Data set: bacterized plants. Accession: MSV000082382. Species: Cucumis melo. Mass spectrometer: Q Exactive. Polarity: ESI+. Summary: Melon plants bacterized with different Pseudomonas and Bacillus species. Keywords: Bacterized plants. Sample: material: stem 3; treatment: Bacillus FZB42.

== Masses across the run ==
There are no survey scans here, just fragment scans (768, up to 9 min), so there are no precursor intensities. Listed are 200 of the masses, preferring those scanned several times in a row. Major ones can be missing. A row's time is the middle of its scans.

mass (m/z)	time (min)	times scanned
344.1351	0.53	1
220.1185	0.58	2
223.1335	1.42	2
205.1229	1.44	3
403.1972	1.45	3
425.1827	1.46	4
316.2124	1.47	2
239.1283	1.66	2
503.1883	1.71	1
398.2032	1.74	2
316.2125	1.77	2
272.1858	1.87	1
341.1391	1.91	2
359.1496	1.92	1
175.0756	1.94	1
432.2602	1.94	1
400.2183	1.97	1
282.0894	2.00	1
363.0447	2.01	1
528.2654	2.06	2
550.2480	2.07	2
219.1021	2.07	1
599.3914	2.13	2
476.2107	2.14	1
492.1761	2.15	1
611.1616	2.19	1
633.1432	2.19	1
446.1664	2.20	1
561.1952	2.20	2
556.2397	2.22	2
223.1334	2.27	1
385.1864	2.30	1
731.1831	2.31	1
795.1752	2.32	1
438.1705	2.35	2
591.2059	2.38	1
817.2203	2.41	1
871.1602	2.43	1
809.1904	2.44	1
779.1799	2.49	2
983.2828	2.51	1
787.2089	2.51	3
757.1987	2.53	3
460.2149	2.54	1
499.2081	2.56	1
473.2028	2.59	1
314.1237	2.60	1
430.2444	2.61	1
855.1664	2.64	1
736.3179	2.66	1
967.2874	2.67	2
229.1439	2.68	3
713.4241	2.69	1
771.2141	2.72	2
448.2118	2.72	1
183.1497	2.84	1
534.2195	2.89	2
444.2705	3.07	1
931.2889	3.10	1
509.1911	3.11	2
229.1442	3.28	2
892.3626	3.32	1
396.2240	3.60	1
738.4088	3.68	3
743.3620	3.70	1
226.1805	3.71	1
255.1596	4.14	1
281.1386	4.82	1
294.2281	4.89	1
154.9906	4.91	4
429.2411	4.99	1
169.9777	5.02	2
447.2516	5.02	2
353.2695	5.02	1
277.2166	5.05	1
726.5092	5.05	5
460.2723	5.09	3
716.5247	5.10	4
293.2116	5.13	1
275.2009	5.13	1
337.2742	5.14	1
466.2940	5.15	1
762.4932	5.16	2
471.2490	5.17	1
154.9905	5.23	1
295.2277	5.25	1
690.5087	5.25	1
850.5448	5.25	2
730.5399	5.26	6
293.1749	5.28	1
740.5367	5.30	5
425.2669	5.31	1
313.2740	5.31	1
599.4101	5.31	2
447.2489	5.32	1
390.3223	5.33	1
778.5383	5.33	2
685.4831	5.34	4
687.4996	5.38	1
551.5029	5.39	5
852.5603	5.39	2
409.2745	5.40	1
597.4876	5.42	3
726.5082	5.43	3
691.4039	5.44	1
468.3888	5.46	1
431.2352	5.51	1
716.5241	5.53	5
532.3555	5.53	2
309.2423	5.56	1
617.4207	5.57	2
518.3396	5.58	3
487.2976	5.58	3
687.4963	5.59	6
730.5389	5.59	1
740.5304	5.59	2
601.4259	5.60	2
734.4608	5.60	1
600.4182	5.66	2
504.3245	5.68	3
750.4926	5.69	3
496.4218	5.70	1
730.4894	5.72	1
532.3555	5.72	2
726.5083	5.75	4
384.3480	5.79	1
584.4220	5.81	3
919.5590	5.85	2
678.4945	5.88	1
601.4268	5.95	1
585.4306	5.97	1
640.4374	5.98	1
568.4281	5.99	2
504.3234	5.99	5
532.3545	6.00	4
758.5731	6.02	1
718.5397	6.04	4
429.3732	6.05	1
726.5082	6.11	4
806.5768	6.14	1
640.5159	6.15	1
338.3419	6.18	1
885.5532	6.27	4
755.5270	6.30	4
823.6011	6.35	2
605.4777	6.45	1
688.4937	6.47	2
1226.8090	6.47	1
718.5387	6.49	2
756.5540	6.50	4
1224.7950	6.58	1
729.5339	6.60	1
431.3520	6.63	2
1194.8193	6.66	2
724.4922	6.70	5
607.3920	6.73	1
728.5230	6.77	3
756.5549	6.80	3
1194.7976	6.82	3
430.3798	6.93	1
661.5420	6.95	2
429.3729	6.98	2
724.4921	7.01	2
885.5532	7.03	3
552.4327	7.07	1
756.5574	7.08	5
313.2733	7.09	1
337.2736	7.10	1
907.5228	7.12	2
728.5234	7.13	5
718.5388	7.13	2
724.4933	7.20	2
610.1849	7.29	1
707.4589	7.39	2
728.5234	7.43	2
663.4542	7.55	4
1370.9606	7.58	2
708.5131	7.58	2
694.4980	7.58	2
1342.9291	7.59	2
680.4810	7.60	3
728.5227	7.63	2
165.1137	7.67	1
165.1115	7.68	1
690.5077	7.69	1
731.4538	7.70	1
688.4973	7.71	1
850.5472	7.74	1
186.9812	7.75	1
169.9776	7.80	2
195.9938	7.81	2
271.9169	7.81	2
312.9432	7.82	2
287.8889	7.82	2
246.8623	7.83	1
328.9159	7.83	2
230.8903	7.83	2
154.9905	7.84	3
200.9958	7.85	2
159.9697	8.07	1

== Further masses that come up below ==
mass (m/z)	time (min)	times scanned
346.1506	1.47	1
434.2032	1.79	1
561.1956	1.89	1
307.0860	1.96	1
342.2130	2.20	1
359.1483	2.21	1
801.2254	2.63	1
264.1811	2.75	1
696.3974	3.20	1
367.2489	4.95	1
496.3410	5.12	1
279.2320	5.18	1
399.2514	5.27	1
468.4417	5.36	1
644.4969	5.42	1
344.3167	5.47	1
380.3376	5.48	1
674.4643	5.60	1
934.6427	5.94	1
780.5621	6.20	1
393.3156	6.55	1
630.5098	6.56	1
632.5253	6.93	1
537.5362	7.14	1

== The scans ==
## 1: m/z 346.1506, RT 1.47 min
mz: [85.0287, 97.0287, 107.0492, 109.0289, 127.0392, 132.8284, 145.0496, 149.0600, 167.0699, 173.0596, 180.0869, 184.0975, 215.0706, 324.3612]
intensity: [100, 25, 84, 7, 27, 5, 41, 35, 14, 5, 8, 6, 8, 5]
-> [M+NH4]+ of C15H20O8; a weak lead is O=C(O)CCc1ccc(OC2OC(CO)C(O)C(O)C2O)cc1 or something close to it. Class: Organooxygen compounds.
Peak assignments:
  m/z 85.0287 C4H5O2+
  m/z 97.0287 C5H5O2+
  m/z 107.0492 C7H7O+
  m/z 109.0289 C6H5O2+
  m/z 127.0392 C6H7O3+
  m/z 145.0496 C6H9O4+
  m/z 149.0600 C9H9O2+
  m/z 167.0699 C9H11O3+
  m/z 173.0596 C11H9O2+
  m/z 180.0869 C6H14NO5+
  m/z 184.0975 C9H14NO3+
  m/z 215.0706 C13H11O3+

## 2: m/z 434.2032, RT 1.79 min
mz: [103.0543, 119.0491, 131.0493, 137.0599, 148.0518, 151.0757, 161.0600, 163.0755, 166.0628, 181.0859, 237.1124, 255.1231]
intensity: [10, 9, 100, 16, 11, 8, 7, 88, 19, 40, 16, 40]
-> [M+NH4]+ of C19H28O10; a weak lead is COc1cc(C=CCO)ccc1OC(CO)COC1OC(CO)C(O)C(O)C1O or something close to it.
Chance of each structure for C19H28O10 [M+NH4]+:
  COc1cc(C=CCO)ccc1OC(CO)COC1OC(CO)C(O)C(O)C1O 0.28
  COc1cc(C=CCOC(CO)COC2OC(CO)C(O)C(O)C2O)ccc1O 0.13
  none of these 0.59
Peak assignments:
  m/z 103.0543 C8H7+
  m/z 119.0491 C8H7O+
  m/z 131.0493 C9H7O+
  m/z 137.0599 C8H9O2+
  m/z 148.0518 C9H8O2+•
  m/z 151.0757 C9H11O2+
  m/z 161.0600 C10H9O2+
  m/z 163.0755 C10H11O2+
  m/z 166.0628 C9H10O3+•
  m/z 181.0859 C10H13O3+
  m/z 237.1124 C13H17O4+
  m/z 255.1231 C13H19O5+

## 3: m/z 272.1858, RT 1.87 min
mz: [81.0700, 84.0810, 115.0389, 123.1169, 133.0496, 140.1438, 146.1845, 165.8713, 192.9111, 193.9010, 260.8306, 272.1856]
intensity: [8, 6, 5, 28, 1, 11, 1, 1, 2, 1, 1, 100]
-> [M+H]+ of C14H25NO4; a weak lead is COC(=O)CCC(=O)OC1CC(C)(C)NC(C)(C)C1 or something close to it.
Chance of each structure for C14H25NO4 [M+H]+:
  COC(=O)CCC(=O)OC1CC(C)(C)NC(C)(C)C1 0.38
  CC1(C)CC(OC(=O)CCCC(=O)O)CC(C)(C)N1 0.37
  none of these 0.25
Peak assignments:
  m/z 81.0700 C6H9+
  m/z 84.0810 C5H10N+
  m/z 115.0389 C5H7O3+
  m/z 123.1169 C9H15+
  m/z 133.0496 C5H9O4+
  m/z 140.1438 C9H18N+
  m/z 272.1856 precursor

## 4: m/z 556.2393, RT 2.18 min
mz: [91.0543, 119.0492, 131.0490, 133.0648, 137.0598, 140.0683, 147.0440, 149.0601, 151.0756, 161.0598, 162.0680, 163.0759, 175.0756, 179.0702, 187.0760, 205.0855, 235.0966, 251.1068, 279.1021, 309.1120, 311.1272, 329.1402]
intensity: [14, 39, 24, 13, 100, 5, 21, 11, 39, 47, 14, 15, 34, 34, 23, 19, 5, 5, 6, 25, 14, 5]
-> [M+NH4]+ of C26H34O12; a weak lead is COc1cc(C(OC2OC(CO)C(O)C(O)C2O)C(CO)Oc2ccc(C=CCO)cc2OC)ccc1O or something close to it.
Peak assignments:
  m/z 91.0543 C7H7+
  m/z 119.0492 C8H7O+
  m/z 131.0490 C9H7O+
  m/z 133.0648 C9H9O+
  m/z 137.0598 C8H9O2+
  m/z 147.0440 C9H7O2+
  m/z 149.0601 C9H9O2+
  m/z 151.0756 C9H11O2+
  m/z 161.0598 C10H9O2+
  m/z 162.0680 C10H10O2+•
  m/z 163.0759 C10H11O2+
  m/z 175.0756 C11H11O2+
  m/z 179.0702 C10H11O3+
  m/z 187.0760 C12H11O2+
  m/z 205.0855 C12H13O3+
  m/z 235.0966 C13H15O4+
  m/z 251.1068 C17H15O2+
  m/z 279.1021 C18H15O3+
  m/z 329.1402 C19H21O5+

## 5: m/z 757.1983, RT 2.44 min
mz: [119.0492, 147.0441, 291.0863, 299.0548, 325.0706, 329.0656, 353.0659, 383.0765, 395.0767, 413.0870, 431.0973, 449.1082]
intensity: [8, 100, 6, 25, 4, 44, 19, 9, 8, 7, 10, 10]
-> Isoorientin 2''-[p-coumaroyl-(->6)-glucoside], O=C(C=Cc1ccc(O)cc1)OCC1OC(OC2C(c3c(O)cc4oc(-c5ccc(O)c(O)c5)cc(=O)c4c3O)OC(CO)C(O)C2O)C(O)C(O)C1O or a close isomer (C36H36O18, [M+H]+). Class: Flavonoids.
Chance of each structure for C36H36O18 [M+H]+:
  Isoorientin 2''-[p-coumaroyl-(->6)-glucoside], O=C(C=Cc1ccc(O)cc1)OCC1OC(OC2C(c3c(O)cc4oc(-c5ccc(O)c(O)c5)cc(=O)c4c3O)OC(CO)C(O)C2O)C(O)C(O)C1O 0.10
  O=C(C=Cc1ccc(O)cc1)OCC1OC(Oc2cc3oc(-c4ccc(O)c(O)c4)cc(=O)c3c(O)c2C2OC(CO)C(O)C(O)C2O)C(O)C(O)C1O (in silico) 0.07
  none of these 0.83
Peak assignments:
  m/z 119.0492 C8H7O+
  m/z 147.0441 C9H7O2+
  m/z 291.0863 C15H15O6+
  m/z 299.0548 C16H11O6+
  m/z 325.0706 C18H13O6+
  m/z 329.0656 C17H13O7+
  m/z 353.0659 C19H13O7+
  m/z 383.0765 C20H15O8+
  m/z 395.0767 C21H15O8+
  m/z 413.0870 C21H17O9+
  m/z 431.0973 C21H19O10+
  m/z 449.1082 C21H21O11+

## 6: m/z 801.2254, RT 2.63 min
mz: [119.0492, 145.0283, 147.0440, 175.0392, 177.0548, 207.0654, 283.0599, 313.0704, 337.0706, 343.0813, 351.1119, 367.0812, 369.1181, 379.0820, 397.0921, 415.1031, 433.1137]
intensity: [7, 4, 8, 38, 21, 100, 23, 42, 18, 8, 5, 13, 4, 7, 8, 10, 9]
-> [M+H]+ of C38H40O19; a weak lead is 6'''-O-Sinapoylsaponarin, COc1cc(C=CC(=O)OCC2OC(Oc3cc4oc(-c5ccc(O)cc5)cc(=O)c4c(O)c3C3OC(CO)C(O)C(O)C3O)C(O)C(O)C2O)cc(OC)c1O or something close to it.
Chance of each structure for C38H40O19 [M+H]+:
  6'''-O-Sinapoylsaponarin, COc1cc(C=CC(=O)OCC2OC(Oc3cc4oc(-c5ccc(O)cc5)cc(=O)c4c(O)c3C3OC(CO)C(O)C(O)C3O)C(O)C(O)C2O)cc(OC)c1O 0.15
  2''-O-(6-sinapoylglucosyl)isovitexin, COc1cc(C=CC(=O)OCC2OC(OC3C(c4c(O)cc5oc(-c6ccc(O)cc6)cc(=O)c5c4O)OC(CO)C(O)C3O)C(O)C(O)C2O)cc(OC)c1O 0.09
  none of these 0.76
Peak assignments:
  m/z 119.0492 C8H7O+
  m/z 145.0283 C9H5O2+
  m/z 147.0440 C9H7O2+
  m/z 175.0392 C10H7O3+
  m/z 177.0548 C10H9O3+
  m/z 207.0654 C11H11O4+
  m/z 283.0599 C16H11O5+
  m/z 313.0704 C17H13O6+
  m/z 337.0706 C19H13O6+
  m/z 343.0813 C18H15O7+
  m/z 367.0812 C20H15O7+
  m/z 369.1181 C17H21O9+
  m/z 379.0820 C21H15O7+
  m/z 397.0921 C21H17O8+
  m/z 415.1031 C21H19O9+
  m/z 433.1137 C21H21O10+

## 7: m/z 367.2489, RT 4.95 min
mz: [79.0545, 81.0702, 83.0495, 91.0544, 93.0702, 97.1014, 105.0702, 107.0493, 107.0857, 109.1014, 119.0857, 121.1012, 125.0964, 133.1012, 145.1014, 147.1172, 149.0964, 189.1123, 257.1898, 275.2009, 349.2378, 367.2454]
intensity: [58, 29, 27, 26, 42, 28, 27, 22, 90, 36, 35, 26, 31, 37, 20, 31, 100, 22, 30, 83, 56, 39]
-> A weak lead: MG 18:4;O, C21H34O5, [M+H]+.
Peak assignments:
  m/z 79.0545 C6H7+
  m/z 81.0702 C6H9+
  m/z 83.0495 C5H7O+
  m/z 91.0544 C7H7+
  m/z 93.0702 C7H9+
  m/z 97.1014 C7H13+
  m/z 105.0702 C8H9+
  m/z 107.0493 C7H7O+
  m/z 107.0857 C8H11+
  m/z 109.1014 C8H13+
  m/z 119.0857 C9H11+
  m/z 121.1012 C9H13+
  m/z 125.0964 C8H13O+
  m/z 133.1012 C10H13+
  m/z 145.1014 C11H13+
  m/z 147.1172 C11H15+
  m/z 149.0964 C10H13O+
  m/z 189.1123 C9H17O4+
  m/z 257.1898 C18H25O+
  m/z 275.2009 C18H27O2+ (loss of C3H8O3)
  m/z 349.2378 C21H33O4+ (loss of H2O)
  m/z 367.2454 precursor

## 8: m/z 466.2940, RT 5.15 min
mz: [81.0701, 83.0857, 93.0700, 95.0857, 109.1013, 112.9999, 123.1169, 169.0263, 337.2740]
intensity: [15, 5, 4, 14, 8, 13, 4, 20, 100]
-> [M+NH4]+ of C22H41O7P; a weak lead is CCCCCC=CCC=CCCCCCCCC(=O)OCC(O)COP(=O)(O)OC or something close to it.
Peak assignments:
  m/z 81.0701 C6H9+
  m/z 83.0857 C6H11+
  m/z 93.0700 C7H9+
  m/z 95.0857 C7H11+
  m/z 109.1013 C8H13+
  m/z 112.9999 CH6O4P+
  m/z 123.1169 C9H15+
  m/z 169.0263 C4H10O5P+
  m/z 337.2740 C21H37O3+

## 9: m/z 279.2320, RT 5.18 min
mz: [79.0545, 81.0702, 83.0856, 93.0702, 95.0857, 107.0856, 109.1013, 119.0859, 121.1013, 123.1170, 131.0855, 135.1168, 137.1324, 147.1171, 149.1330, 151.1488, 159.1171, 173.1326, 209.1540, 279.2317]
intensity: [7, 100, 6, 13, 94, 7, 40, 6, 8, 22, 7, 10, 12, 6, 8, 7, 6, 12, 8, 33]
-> Lipid FA 18:3 (C18H30O2, [M+H]+), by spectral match. Double-bond position and branching are not determined.
Peak assignments:
  m/z 79.0545 C6H7+
  m/z 81.0702 C6H9+
  m/z 83.0856 C6H11+
  m/z 93.0702 C7H9+
  m/z 95.0857 C7H11+
  m/z 107.0856 C8H11+
  m/z 109.1013 C8H13+
  m/z 119.0859 C9H11+
  m/z 121.1013 C9H13+
  m/z 123.1170 C9H15+
  m/z 131.0855 C10H11+
  m/z 135.1168 C10H15+
  m/z 137.1324 C10H17+
  m/z 147.1171 C11H15+
  m/z 149.1330 C11H17+
  m/z 151.1488 C11H19+
  m/z 209.1540 C13H21O2+ (loss of C5H10)
  m/z 279.2317 precursor

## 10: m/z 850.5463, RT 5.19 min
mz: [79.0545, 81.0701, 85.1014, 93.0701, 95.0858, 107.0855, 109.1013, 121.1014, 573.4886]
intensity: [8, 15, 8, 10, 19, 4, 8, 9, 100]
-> phosphatidylinositol; PI 34:3; C43H77O13P; [M+NH4]+. Only the total of carbons and double bonds is known.
Peak assignments:
  m/z 79.0545 C6H7+
  m/z 81.0701 C6H9+
  m/z 85.1014 C6H13+
  m/z 93.0701 C7H9+
  m/z 95.0858 C7H11+
  m/z 107.0855 C8H11+
  m/z 109.1013 C8H13+
  m/z 121.1014 C9H13+
  m/z 573.4886 C37H65O4+

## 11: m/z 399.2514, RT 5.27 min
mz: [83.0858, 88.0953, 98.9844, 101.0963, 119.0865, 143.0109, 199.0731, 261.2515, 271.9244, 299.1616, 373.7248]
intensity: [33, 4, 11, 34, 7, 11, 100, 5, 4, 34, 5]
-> Formula C18H39O7P, ion [M+H]+. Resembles Tri(butoxyethyl)phosphate (CCCCOCCOP(=O)(OCCOCCCC)OCCOCCCC) but not peak for peak; possibly an isomer.
Peak assignments:
  m/z 83.0858 C6H11+
  m/z 98.9844 H4O4P+
  m/z 101.0963 C6H13O+
  m/z 143.0109 C2H8O5P+
  m/z 199.0731 C6H16O5P+
  m/z 299.1616 C12H28O6P+

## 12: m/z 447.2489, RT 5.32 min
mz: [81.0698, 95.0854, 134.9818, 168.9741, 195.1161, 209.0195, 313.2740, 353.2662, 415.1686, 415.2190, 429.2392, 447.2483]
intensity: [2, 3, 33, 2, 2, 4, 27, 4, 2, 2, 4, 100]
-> [M+Na]+ of C20H41O7P; a weak lead is CCCCCCCCCCCCCCCC(=O)OCC(O)COP(=O)(O)OC or something close to it.
Peak assignments:
  m/z 81.0698 C6H9+
  m/z 95.0854 C7H11+
  m/z 134.9818 CH5NaO4P+
  m/z 209.0195 C4H11NaO6P+
  m/z 313.2740 C19H37O3+
  m/z 353.2662 C19H38NaO4+ (loss of CH3O3P)
  m/z 429.2392 C20H39NaO6P+ (loss of H2O)
  m/z 447.2483 precursor

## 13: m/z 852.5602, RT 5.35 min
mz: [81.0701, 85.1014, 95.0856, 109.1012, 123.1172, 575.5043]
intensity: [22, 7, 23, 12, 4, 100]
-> PI 34:2, C43H79O13P, [M+NH4]+; phosphatidylinositol by its class-specific fragments. Only the total of carbons and double bonds is known.
Peak assignments:
  m/z 81.0701 C6H9+
  m/z 85.1014 C6H13+
  m/z 95.0856 C7H11+
  m/z 109.1012 C8H13+
  m/z 123.1172 C9H15+
  m/z 575.5043 C37H67O4+

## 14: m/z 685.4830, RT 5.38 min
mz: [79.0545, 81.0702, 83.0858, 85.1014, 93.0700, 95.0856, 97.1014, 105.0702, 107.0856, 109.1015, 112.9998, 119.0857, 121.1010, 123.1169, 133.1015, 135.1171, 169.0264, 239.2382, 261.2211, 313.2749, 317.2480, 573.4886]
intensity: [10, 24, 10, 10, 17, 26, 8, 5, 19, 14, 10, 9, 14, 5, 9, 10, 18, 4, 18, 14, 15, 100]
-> [M+H]+ of C38H69O8P; a weak lead is CCC=CCC=CCC=CCCCCCCCC(=O)OC(COC(=O)CCCCCCCCCCCCCCC)COP(=O)(O)OC or something close to it.
Peak assignments:
  m/z 79.0545 C6H7+
  m/z 81.0702 C6H9+
  m/z 83.0858 C6H11+
  m/z 85.1014 C6H13+
  m/z 93.0700 C7H9+
  m/z 95.0856 C7H11+
  m/z 97.1014 C7H13+
  m/z 105.0702 C8H9+
  m/z 107.0856 C8H11+
  m/z 109.1015 C8H13+
  m/z 112.9998 CH6O4P+
  m/z 119.0857 C9H11+
  m/z 121.1010 C9H13+
  m/z 123.1169 C9H15+
  m/z 133.1015 C10H13+
  m/z 135.1171 C10H15+
  m/z 169.0264 C4H10O5P+
  m/z 239.2382 C16H31O+
  m/z 261.2211 C18H29O+
  m/z 313.2749 C19H37O3+
  m/z 317.2480 C21H33O2+
  m/z 573.4886 C37H65O4+

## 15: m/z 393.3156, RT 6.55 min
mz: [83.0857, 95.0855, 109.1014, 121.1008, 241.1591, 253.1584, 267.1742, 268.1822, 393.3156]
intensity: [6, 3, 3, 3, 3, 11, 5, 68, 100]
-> [M+H]+ of C28H40O; best candidate, uncertain: Ergosta-4,6,8(14),22-tetraen-3-one, CC(C)C(C)C=CC(C)C1CCC2=C3C=CC4=CC(=O)CCC4(C)C3CCC21C.
Chance of each structure for C28H40O [M+H]+:
  Ergosta-4,6,8(14),22-tetraen-3-one, CC(C)C(C)C=CC(C)C1CCC2=C3C=CC4=CC(=O)CCC4(C)C3CCC21C 0.52
  none of these 0.48
Peak assignments:
  m/z 83.0857 C6H11+
  m/z 95.0855 C7H11+
  m/z 109.1014 C8H13+
  m/z 121.1008 C9H13+
  m/z 241.1591 C17H21O+
  m/z 253.1584 C18H21O+
  m/z 267.1742 C19H23O+
  m/z 268.1822 C19H24O+•
  m/z 393.3156 precursor

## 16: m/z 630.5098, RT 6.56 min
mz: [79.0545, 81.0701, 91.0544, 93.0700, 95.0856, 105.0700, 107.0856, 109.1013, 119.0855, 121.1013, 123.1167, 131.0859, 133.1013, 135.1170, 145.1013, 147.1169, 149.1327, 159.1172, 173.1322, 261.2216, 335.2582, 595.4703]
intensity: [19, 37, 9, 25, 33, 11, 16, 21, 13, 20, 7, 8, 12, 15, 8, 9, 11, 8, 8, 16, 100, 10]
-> Lipid: DG 18:3_18:3 (C39H64O5, [M+NH4]+). Double-bond positions are not determined.
Peak assignments:
  m/z 79.0545 C6H7+
  m/z 81.0701 C6H9+
  m/z 91.0544 C7H7+
  m/z 93.0700 C7H9+
  m/z 95.0856 C7H11+
  m/z 105.0700 C8H9+
  m/z 107.0856 C8H11+
  m/z 109.1013 C8H13+
  m/z 119.0855 C9H11+
  m/z 121.1013 C9H13+
  m/z 123.1167 C9H15+
  m/z 131.0859 C10H11+
  m/z 133.1013 C10H13+
  m/z 135.1170 C10H15+
  m/z 145.1013 C11H13+
  m/z 147.1169 C11H15+
  m/z 149.1327 C11H17+
  m/z 159.1172 C12H15+
  m/z 173.1322 C13H17+
  m/z 261.2216 C18H29O+
  m/z 335.2582 C21H35O3+
  m/z 595.4703 C39H63O4+ (loss of H2O + NH3)

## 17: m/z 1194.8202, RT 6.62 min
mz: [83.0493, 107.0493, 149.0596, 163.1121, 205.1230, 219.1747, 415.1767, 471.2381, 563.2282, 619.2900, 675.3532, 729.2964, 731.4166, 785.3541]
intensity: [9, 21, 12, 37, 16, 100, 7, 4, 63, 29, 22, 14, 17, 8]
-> [M+NH4]+ of C73H108O12, probably Antioxidant 1010, CC(C)(C)c1cc(CCC(=O)OCC(COC(=O)CCc2cc(C(C)(C)C)c(O)c(C(C)(C)C)c2)(COC(=O)CCc2cc(C(C)(C)C)c(O)c(C(C)(C)C)c2)COC(=O)CCc2cc(C(C)(C)C)c(O)c(C(C)(C)C)c2)cc(C(C)(C)C)c1O.
Chance of each structure for C73H108O12 [M+NH4]+:
  Antioxidant 1010, CC(C)(C)c1cc(CCC(=O)OCC(COC(=O)CCc2cc(C(C)(C)C)c(O)c(C(C)(C)C)c2)(COC(=O)CCc2cc(C(C)(C)C)c(O)c(C(C)(C)C)c2)COC(=O)CCc2cc(C(C)(C)C)c(O)c(C(C)(C)C)c2)cc(C(C)(C)C)c1O 0.85
  none of these 0.15
Peak assignments:
  m/z 83.0493 C5H7O+
  m/z 107.0493 C7H7O+ hydroxybenzyl
  m/z 149.0596 C9H9O2+
  m/z 163.1121 C11H15O+
  m/z 205.1230 C13H17O2+
  m/z 219.1747 C15H23O+ (piece *Cc1cc(C(C)(C)C)c(O)c(C(C)(C)C)c1)
  m/z 415.1767 C23H27O7+
  m/z 471.2381 C27H35O7+
  m/z 675.3532 C40H51O9+
  m/z 731.4166 C44H59O9+
  m/z 785.3541 C45H53O12+

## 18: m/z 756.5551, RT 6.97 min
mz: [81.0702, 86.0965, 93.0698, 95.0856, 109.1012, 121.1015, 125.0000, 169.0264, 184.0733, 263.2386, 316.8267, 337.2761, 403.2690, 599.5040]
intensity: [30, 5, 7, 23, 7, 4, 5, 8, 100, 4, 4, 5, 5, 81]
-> Level 3: PC 34:3 | C42H78NO8P | [M+H]+.
Peak assignments:
  m/z 81.0702 C6H9+
  m/z 86.0965 C5H12N+
  m/z 93.0698 C7H9+
  m/z 95.0856 C7H11+
  m/z 109.1012 C8H13+
  m/z 121.1015 C9H13+
  m/z 125.0000 C2H6O4P+
  m/z 169.0264 C4H10O5P+
  m/z 184.0733 C5H15NO4P+
  m/z 599.5040 C39H67O4+

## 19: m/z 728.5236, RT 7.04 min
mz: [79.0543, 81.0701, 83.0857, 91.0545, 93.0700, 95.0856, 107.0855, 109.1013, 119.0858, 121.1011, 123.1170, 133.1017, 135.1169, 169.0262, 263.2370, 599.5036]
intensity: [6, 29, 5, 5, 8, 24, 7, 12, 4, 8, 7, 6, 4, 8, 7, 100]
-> Likely CCCCCC=CCC=CCCCCCCCC(=O)OCC(COP(=O)(O)OC)OC(=O)CCCCCCCC=CCC=CCCCCC or a close isomer (C40H71O8P, [M+NH4]+).
Peak assignments:
  m/z 79.0543 C6H7+
  m/z 81.0701 C6H9+
  m/z 83.0857 C6H11+
  m/z 91.0545 C7H7+
  m/z 93.0700 C7H9+
  m/z 95.0856 C7H11+
  m/z 107.0855 C8H11+
  m/z 109.1013 C8H13+
  m/z 119.0858 C9H11+
  m/z 121.1011 C9H13+
  m/z 123.1170 C9H15+
  m/z 133.1017 C10H13+
  m/z 135.1169 C10H15+
  m/z 169.0262 C4H10O5P+
  m/z 263.2370 C18H31O+
  m/z 599.5036 C39H67O4+

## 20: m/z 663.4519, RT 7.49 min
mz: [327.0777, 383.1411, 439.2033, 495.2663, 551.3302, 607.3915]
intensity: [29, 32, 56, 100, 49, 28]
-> C42H63O4P, seen as [M+H]+. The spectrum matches Tris(2,4-di-tert-butylphenyl)phosphate, CC(C)(C)c1ccc(OP(=O)(Oc2ccc(C(C)(C)C)cc2C(C)(C)C)Oc2ccc(C(C)(C)C)cc2C(C)(C)C)c(C(C)(C)C)c1 (MSI level 2). Regioisomers cannot be ruled out by MS2.
Peak assignments:
  m/z 383.1411 C22H24O4P+
  m/z 439.2033 C26H32O4P+
  m/z 495.2663 C30H40O4P+
  m/z 551.3302 C34H48O4P+
  m/z 607.3915 C38H56O4P+ (loss of C4H8)

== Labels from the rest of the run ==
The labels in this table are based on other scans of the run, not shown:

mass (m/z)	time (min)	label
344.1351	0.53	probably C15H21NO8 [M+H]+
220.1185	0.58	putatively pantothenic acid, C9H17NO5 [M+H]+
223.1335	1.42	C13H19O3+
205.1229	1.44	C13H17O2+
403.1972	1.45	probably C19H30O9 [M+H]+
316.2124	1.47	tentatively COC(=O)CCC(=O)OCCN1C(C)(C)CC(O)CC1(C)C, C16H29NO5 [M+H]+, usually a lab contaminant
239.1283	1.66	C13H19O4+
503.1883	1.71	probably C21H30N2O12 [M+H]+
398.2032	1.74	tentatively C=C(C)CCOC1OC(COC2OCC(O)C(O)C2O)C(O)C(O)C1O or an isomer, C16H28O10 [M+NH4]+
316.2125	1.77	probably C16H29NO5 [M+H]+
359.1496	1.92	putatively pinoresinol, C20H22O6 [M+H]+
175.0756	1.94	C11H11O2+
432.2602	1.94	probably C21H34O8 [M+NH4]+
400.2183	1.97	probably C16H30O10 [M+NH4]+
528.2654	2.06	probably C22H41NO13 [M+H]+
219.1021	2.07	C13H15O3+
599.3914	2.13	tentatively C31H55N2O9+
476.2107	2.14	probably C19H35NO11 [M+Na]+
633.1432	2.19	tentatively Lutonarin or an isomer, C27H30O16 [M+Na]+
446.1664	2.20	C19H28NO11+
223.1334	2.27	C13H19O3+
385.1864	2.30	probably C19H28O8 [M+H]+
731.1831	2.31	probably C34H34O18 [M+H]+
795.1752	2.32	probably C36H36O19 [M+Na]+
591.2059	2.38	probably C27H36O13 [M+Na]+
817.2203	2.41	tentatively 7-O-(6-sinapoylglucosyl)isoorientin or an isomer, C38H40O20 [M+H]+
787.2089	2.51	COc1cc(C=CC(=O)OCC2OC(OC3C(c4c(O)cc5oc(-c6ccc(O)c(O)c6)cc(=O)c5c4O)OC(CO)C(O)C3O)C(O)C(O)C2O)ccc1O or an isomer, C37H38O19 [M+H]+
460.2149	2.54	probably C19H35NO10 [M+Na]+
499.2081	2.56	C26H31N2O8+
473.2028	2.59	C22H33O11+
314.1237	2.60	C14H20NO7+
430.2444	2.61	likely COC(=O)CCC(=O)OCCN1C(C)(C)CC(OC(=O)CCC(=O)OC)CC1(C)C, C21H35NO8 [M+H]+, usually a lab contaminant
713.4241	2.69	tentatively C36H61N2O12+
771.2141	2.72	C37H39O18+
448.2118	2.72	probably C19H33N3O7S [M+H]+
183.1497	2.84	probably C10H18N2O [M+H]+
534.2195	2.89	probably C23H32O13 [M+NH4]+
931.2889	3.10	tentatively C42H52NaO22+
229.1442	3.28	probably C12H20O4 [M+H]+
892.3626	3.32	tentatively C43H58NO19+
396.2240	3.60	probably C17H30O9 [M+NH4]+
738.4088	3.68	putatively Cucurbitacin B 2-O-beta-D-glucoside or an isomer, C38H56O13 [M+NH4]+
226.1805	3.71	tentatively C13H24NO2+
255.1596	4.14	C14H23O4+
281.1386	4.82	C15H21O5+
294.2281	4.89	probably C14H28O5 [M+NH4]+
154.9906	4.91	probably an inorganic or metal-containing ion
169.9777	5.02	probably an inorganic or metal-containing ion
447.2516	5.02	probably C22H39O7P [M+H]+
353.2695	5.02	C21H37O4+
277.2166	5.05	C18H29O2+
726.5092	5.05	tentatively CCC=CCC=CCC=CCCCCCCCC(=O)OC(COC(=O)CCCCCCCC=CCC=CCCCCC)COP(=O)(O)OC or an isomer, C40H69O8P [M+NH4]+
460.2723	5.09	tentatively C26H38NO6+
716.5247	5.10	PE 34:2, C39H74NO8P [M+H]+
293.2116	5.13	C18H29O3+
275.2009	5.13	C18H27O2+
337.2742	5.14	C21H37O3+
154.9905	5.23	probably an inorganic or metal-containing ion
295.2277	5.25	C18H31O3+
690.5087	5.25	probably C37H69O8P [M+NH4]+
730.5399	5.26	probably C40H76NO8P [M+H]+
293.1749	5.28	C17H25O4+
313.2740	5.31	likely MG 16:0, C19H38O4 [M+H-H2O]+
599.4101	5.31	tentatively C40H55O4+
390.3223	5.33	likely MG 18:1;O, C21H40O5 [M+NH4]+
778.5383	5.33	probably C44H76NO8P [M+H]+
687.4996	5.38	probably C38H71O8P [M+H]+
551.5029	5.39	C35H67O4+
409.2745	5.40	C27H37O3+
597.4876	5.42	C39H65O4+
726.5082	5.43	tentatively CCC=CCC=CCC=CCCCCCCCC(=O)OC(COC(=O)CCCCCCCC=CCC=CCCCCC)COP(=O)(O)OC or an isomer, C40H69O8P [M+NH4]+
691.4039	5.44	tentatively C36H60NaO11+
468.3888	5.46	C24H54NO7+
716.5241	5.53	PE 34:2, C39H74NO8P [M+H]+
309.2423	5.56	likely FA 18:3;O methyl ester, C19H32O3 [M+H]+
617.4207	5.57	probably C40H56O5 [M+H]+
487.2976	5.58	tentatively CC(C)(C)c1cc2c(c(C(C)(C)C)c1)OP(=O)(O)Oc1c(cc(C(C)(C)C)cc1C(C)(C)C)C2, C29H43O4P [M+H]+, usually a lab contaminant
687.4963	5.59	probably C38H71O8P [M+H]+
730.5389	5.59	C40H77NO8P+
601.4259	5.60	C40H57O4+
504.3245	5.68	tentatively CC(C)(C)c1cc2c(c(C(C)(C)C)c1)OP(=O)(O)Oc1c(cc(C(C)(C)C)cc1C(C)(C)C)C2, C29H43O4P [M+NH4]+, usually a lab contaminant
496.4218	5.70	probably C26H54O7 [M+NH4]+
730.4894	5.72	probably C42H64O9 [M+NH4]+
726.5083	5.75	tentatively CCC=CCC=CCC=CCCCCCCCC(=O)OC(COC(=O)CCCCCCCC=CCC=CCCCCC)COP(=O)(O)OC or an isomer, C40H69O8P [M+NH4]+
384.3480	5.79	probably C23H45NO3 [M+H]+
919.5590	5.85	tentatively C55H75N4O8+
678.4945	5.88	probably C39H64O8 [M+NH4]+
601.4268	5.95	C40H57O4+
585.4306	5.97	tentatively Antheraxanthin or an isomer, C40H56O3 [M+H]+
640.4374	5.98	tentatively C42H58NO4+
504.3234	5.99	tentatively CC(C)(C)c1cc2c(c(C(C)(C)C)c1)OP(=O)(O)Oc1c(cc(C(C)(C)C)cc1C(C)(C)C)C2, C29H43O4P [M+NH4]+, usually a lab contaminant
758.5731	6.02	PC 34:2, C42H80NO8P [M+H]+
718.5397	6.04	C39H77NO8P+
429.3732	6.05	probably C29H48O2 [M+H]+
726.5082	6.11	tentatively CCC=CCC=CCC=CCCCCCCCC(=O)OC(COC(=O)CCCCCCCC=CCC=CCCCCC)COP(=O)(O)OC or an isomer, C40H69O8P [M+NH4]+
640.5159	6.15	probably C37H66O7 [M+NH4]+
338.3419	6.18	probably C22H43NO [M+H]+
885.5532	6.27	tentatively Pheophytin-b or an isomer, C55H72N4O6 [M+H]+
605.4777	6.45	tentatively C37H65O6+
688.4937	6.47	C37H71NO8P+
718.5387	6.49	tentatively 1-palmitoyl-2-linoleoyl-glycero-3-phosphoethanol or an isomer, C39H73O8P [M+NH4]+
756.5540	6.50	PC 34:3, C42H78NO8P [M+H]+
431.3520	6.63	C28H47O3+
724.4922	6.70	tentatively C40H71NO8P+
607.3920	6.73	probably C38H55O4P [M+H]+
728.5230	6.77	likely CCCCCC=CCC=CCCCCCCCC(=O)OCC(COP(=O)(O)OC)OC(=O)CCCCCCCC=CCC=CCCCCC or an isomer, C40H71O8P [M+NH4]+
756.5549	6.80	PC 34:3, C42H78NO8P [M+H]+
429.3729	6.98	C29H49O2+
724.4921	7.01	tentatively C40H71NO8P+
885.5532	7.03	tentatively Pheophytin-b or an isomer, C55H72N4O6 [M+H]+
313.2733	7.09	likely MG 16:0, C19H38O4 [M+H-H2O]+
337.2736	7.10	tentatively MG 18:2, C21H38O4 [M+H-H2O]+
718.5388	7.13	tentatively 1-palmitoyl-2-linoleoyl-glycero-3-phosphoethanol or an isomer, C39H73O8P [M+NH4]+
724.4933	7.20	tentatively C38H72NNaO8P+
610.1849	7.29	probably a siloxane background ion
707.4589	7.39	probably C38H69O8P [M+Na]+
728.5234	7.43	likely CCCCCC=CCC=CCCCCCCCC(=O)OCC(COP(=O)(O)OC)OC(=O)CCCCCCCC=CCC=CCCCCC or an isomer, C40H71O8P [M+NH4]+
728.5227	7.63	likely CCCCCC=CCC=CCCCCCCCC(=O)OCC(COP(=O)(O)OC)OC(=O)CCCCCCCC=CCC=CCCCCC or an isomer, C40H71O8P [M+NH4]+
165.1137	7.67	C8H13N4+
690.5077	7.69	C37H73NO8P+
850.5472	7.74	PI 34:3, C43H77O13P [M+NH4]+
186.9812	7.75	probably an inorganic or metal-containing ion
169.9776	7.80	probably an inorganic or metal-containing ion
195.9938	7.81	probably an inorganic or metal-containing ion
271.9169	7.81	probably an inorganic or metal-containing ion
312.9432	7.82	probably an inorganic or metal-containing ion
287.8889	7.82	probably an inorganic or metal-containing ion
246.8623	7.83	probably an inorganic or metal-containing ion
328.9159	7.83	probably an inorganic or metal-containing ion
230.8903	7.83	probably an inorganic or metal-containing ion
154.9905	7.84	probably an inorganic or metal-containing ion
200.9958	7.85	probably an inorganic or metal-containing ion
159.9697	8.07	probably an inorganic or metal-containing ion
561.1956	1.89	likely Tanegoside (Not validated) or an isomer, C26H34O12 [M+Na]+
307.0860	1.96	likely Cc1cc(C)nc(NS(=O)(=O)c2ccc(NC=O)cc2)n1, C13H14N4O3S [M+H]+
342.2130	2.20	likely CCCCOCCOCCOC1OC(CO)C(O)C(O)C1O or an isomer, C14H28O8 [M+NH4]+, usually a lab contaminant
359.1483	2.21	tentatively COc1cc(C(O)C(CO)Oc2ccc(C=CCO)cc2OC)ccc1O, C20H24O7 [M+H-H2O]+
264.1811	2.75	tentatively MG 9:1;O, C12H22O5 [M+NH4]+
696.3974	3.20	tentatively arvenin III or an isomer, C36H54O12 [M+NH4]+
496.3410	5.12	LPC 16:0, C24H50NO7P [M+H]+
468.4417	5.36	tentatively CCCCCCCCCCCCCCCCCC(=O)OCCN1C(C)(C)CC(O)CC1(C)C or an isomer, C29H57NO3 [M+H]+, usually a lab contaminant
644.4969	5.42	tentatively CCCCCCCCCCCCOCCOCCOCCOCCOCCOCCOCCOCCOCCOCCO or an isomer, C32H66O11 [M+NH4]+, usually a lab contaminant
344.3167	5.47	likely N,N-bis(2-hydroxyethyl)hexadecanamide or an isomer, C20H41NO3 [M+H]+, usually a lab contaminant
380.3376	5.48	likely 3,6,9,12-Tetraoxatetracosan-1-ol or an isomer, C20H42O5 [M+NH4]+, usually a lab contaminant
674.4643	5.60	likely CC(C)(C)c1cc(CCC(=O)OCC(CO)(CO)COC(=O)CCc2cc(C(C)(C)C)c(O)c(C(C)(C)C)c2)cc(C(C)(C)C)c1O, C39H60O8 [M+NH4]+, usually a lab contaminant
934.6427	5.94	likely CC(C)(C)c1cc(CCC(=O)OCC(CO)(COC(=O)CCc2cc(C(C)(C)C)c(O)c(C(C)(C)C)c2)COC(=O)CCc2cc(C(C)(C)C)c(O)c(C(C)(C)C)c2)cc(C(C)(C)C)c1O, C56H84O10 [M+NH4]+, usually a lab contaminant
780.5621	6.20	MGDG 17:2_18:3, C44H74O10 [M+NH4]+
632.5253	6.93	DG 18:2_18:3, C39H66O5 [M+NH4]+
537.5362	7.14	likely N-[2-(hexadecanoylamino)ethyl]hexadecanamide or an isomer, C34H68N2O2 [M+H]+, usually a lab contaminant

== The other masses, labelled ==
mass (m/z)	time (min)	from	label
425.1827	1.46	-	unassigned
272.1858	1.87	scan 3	tentatively COC(=O)CCC(=O)OC1CC(C)(C)NC(C)(C)C1 or an isomer, C14H25NO4 [M+H]+, usually a lab contaminant
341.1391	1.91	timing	probably [M+H-H2O]+ of the molecule that gives 359.1496 (putatively pinoresinol)
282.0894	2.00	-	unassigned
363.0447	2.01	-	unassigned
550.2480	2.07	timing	probably [M+Na]+ of the molecule that gives 528.2654 (C22H41NO13)
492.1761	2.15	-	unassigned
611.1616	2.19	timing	probably [M+H]+ of the molecule that gives 633.1432 (tentatively Lutonarin or an isomer)
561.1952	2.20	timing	probably [M+Na]+ of the molecule that gives 556.2397 (C26H34O12)
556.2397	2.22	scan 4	tentatively COc1cc(C(OC2OC(CO)C(O)C(O)C2O)C(CO)Oc2ccc(C=CCO)cc2OC)ccc1O or an isomer, C26H34O12 [M+NH4]+
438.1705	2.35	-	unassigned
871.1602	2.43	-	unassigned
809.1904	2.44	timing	probably [M+Na]+ of the molecule that gives 787.2089 (C37H38O19)
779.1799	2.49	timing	probably [M+Na]+ of the molecule that gives 757.1987 (C36H36O18)
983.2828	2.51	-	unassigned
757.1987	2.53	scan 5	Isoorientin 2''-[p-coumaroyl-(->6)-glucoside] or an isomer, C36H36O18 [M+H]+
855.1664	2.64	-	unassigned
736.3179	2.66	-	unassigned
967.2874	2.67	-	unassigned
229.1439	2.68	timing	probably [M+H-H2O]+ of the molecule that gives 264.1811 (tentatively MG 9:1;O)
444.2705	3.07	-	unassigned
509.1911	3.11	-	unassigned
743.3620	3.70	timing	probably [M+Na]+ of the molecule that gives 738.4088 (putatively Cucurbitacin B 2-O-beta-D-glucoside or an isomer)
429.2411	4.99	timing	probably [M+H-H2O]+ of the molecule that gives 447.2516 (C22H39O7P)
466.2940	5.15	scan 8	tentatively CCCCCC=CCC=CCCCCCCCC(=O)OCC(O)COP(=O)(O)OC or an isomer, C22H41O7P [M+NH4]+
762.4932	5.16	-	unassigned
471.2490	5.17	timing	probably [M+Na]+ of the molecule that gives 466.2940 (tentatively CCCCCC=CCC=CCCCCCCCC(=O)OCC(O)COP(=O)(O)OC or an isomer)
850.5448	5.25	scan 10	PI 34:3, C43H77O13P [M+NH4]+
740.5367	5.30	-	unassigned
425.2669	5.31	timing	probably [M+H]+ of the molecule that gives 447.2489 (tentatively CCCCCCCCCCCCCCCC(=O)OCC(O)COP(=O)(O)OC or an isomer)
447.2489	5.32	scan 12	tentatively CCCCCCCCCCCCCCCC(=O)OCC(O)COP(=O)(O)OC or an isomer, C20H41O7P [M+Na]+
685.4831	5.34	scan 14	tentatively CCC=CCC=CCC=CCCCCCCCC(=O)OC(COC(=O)CCCCCCCCCCCCCCC)COP(=O)(O)OC or an isomer, C38H69O8P [M+H]+
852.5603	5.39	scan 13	PI 34:2, C43H79O13P [M+NH4]+
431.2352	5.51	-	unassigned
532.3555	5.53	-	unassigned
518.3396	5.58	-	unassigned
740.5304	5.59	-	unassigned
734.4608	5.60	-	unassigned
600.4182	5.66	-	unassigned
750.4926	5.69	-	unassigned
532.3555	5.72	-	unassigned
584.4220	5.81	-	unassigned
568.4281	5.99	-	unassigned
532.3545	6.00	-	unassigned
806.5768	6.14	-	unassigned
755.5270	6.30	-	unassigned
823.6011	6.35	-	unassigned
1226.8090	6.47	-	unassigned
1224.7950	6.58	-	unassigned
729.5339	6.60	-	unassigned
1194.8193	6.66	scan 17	likely Antioxidant 1010, C73H108O12 [M+NH4]+, usually a lab contaminant
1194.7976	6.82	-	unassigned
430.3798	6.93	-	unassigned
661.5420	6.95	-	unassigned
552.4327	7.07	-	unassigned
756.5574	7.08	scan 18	PC 34:3, C42H78NO8P [M+H]+
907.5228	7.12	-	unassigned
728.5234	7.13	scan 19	likely CCCCCC=CCC=CCCCCCCCC(=O)OCC(COP(=O)(O)OC)OC(=O)CCCCCCCC=CCC=CCCCCC or an isomer, C40H71O8P [M+NH4]+
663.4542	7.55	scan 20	putatively Tris(2,4-di-tert-butylphenyl)phosphate, C42H63O4P [M+H]+, usually a lab contaminant
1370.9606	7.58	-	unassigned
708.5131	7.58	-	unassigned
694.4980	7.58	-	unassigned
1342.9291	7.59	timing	probably [2M+NH4]+ of the molecule that gives 663.4542 (putatively Tris(2,4-di-tert-butylphenyl)phosphate), usually a lab contaminant
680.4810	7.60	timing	probably [M+NH4]+ of the molecule that gives 663.4542 (putatively Tris(2,4-di-tert-butylphenyl)phosphate), usually a lab contaminant
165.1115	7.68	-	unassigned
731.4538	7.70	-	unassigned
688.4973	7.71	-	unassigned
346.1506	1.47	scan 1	tentatively O=C(O)CCc1ccc(OC2OC(CO)C(O)C(O)C2O)cc1 or an isomer, C15H20O8 [M+NH4]+
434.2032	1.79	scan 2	tentatively COc1cc(C=CCO)ccc1OC(CO)COC1OC(CO)C(O)C(O)C1O or an isomer, C19H28O10 [M+NH4]+
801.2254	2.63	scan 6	tentatively 6'''-O-Sinapoylsaponarin or an isomer, C38H40O19 [M+H]+
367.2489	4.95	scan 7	tentatively MG 18:4;O, C21H34O5 [M+H]+
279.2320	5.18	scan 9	putatively FA 18:3, C18H30O2 [M+H]+
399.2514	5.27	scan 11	tentatively Tri(butoxyethyl)phosphate or an isomer, C18H39O7P [M+H]+, usually a lab contaminant
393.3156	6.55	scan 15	tentatively Ergosta-4,6,8(14),22-tetraen-3-one, C28H40O [M+H]+
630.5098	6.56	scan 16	DG 18:3_18:3, C39H64O5 [M+NH4]+

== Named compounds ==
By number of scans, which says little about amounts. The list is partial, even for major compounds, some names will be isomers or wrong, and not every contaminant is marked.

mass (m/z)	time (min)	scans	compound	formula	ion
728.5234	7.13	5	likely CCCCCC=CCC=CCCCCCCCC(=O)OCC(COP(=O)(O)OC)OC(=O)CCCCCCCC=CCC=CCCCCC or an isomer	C40H71O8P	[M+NH4]+
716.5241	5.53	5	PE 34:2	C39H74NO8P	[M+H]+
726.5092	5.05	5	tentatively CCC=CCC=CCC=CCCCCCCCC(=O)OC(COC(=O)CCCCCCCC=CCC=CCCCCC)COP(=O)(O)OC or an isomer	C40H69O8P	[M+NH4]+
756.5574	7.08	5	PC 34:3	C42H78NO8P	[M+H]+
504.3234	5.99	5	tentatively CC(C)(C)c1cc2c(c(C(C)(C)C)c1)OP(=O)(O)Oc1c(cc(C(C)(C)C)cc1C(C)(C)C)C2, usually a lab contaminant	C29H43O4P	[M+NH4]+
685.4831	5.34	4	tentatively CCC=CCC=CCC=CCCCCCCCC(=O)OC(COC(=O)CCCCCCCCCCCCCCC)COP(=O)(O)OC or an isomer	C38H69O8P	[M+H]+
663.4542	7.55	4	putatively Tris(2,4-di-tert-butylphenyl)phosphate, usually a lab contaminant	C42H63O4P	[M+H]+
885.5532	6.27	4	tentatively Pheophytin-b or an isomer	C55H72N4O6	[M+H]+
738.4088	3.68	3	putatively Cucurbitacin B 2-O-beta-D-glucoside or an isomer	C38H56O13	[M+NH4]+
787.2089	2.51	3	COc1cc(C=CC(=O)OCC2OC(OC3C(c4c(O)cc5oc(-c6ccc(O)c(O)c6)cc(=O)c5c4O)OC(CO)C(O)C3O)C(O)C(O)C2O)ccc1O or an isomer	C37H38O19	[M+H]+
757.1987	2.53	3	Isoorientin 2''-[p-coumaroyl-(->6)-glucoside] or an isomer	C36H36O18	[M+H]+
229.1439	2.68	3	tentatively MG 9:1;O	C12H22O5	probably [M+H-H2O]+
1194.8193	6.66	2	likely Antioxidant 1010, usually a lab contaminant	C73H108O12	[M+NH4]+
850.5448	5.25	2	PI 34:3	C43H77O13P	[M+NH4]+
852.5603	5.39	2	PI 34:2	C43H79O13P	[M+NH4]+
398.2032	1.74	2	tentatively C=C(C)CCOC1OC(COC2OCC(O)C(O)C2O)C(O)C(O)C1O or an isomer	C16H28O10	[M+NH4]+
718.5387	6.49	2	tentatively 1-palmitoyl-2-linoleoyl-glycero-3-phosphoethanol or an isomer	C39H73O8P	[M+NH4]+
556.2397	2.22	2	tentatively COc1cc(C(OC2OC(CO)C(O)C(O)C2O)C(CO)Oc2ccc(C=CCO)cc2OC)ccc1O or an isomer	C26H34O12	[M+NH4]+
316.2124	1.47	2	tentatively COC(=O)CCC(=O)OCCN1C(C)(C)CC(O)CC1(C)C, usually a lab contaminant	C16H29NO5	[M+H]+
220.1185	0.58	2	putatively pantothenic acid	C9H17NO5	[M+H]+
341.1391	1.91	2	putatively pinoresinol	C20H22O6	probably [M+H-H2O]+
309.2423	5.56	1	likely FA 18:3;O methyl ester	C19H32O3	[M+H]+
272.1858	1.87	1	tentatively COC(=O)CCC(=O)OC1CC(C)(C)NC(C)(C)C1 or an isomer, usually a lab contaminant	C14H25NO4	[M+H]+
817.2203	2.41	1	tentatively 7-O-(6-sinapoylglucosyl)isoorientin or an isomer	C38H40O20	[M+H]+
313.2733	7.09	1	likely MG 16:0	C19H38O4	[M+H-H2O]+
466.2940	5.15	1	tentatively CCCCCC=CCC=CCCCCCCCC(=O)OCC(O)COP(=O)(O)OC or an isomer	C22H41O7P	[M+NH4]+
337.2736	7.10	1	tentatively MG 18:2	C21H38O4	[M+H-H2O]+
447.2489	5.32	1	tentatively CCCCCCCCCCCCCCCC(=O)OCC(O)COP(=O)(O)OC or an isomer	C20H41O7P	[M+Na]+
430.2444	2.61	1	likely COC(=O)CCC(=O)OCCN1C(C)(C)CC(OC(=O)CCC(=O)OC)CC1(C)C, usually a lab contaminant	C21H35NO8	[M+H]+
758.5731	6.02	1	PC 34:2	C42H80NO8P	[M+H]+
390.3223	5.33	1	likely MG 18:1;O	C21H40O5	[M+NH4]+
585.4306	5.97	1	tentatively Antheraxanthin or an isomer	C40H56O3	[M+H]+
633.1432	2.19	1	tentatively Lutonarin or an isomer	C27H30O16	[M+Na]+
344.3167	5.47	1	likely N,N-bis(2-hydroxyethyl)hexadecanamide or an isomer, usually a lab contaminant	C20H41NO3	[M+H]+
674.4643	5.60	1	likely CC(C)(C)c1cc(CCC(=O)OCC(CO)(CO)COC(=O)CCc2cc(C(C)(C)C)c(O)c(C(C)(C)C)c2)cc(C(C)(C)C)c1O, usually a lab contaminant	C39H60O8	[M+NH4]+
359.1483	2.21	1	tentatively COc1cc(C(O)C(CO)Oc2ccc(C=CCO)cc2OC)ccc1O	C20H24O7	[M+H-H2O]+
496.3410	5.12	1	LPC 16:0	C24H50NO7P	[M+H]+
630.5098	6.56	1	DG 18:3_18:3	C39H64O5	[M+NH4]+
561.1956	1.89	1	likely Tanegoside (Not validated) or an isomer	C26H34O12	[M+Na]+
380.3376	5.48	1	likely 3,6,9,12-Tetraoxatetracosan-1-ol or an isomer, usually a lab contaminant	C20H42O5	[M+NH4]+
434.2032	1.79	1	tentatively COc1cc(C=CCO)ccc1OC(CO)COC1OC(CO)C(O)C(O)C1O or an isomer	C19H28O10	[M+NH4]+
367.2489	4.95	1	tentatively MG 18:4;O	C21H34O5	[M+H]+
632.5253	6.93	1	DG 18:2_18:3	C39H66O5	[M+NH4]+
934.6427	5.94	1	likely CC(C)(C)c1cc(CCC(=O)OCC(CO)(COC(=O)CCc2cc(C(C)(C)C)c(O)c(C(C)(C)C)c2)COC(=O)CCc2cc(C(C)(C)C)c(O)c(C(C)(C)C)c2)cc(C(C)(C)C)c1O, usually a lab contaminant	C56H84O10	[M+NH4]+
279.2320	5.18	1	putatively FA 18:3	C18H30O2	[M+H]+
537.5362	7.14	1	likely N-[2-(hexadecanoylamino)ethyl]hexadecanamide or an isomer, usually a lab contaminant	C34H68N2O2	[M+H]+
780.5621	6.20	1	MGDG 17:2_18:3	C44H74O10	[M+NH4]+
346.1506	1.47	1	tentatively O=C(O)CCc1ccc(OC2OC(CO)C(O)C(O)C2O)cc1 or an isomer	C15H20O8	[M+NH4]+
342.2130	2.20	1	likely CCCCOCCOCCOC1OC(CO)C(O)C(O)C1O or an isomer, usually a lab contaminant	C14H28O8	[M+NH4]+
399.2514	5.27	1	tentatively Tri(butoxyethyl)phosphate or an isomer, usually a lab contaminant	C18H39O7P	[M+H]+
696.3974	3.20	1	tentatively arvenin III or an isomer	C36H54O12	[M+NH4]+
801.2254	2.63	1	tentatively 6'''-O-Sinapoylsaponarin or an isomer	C38H40O19	[M+H]+
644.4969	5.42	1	tentatively CCCCCCCCCCCCOCCOCCOCCOCCOCCOCCOCCOCCOCCOCCO or an isomer, usually a lab contaminant	C32H66O11	[M+NH4]+
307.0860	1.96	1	likely Cc1cc(C)nc(NS(=O)(=O)c2ccc(NC=O)cc2)n1	C13H14N4O3S	[M+H]+
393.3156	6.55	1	tentatively Ergosta-4,6,8(14),22-tetraen-3-one	C28H40O	[M+H]+
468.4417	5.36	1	tentatively CCCCCCCCCCCCCCCCCC(=O)OCCN1C(C)(C)CC(O)CC1(C)C or an isomer, usually a lab contaminant	C29H57NO3	[M+H]+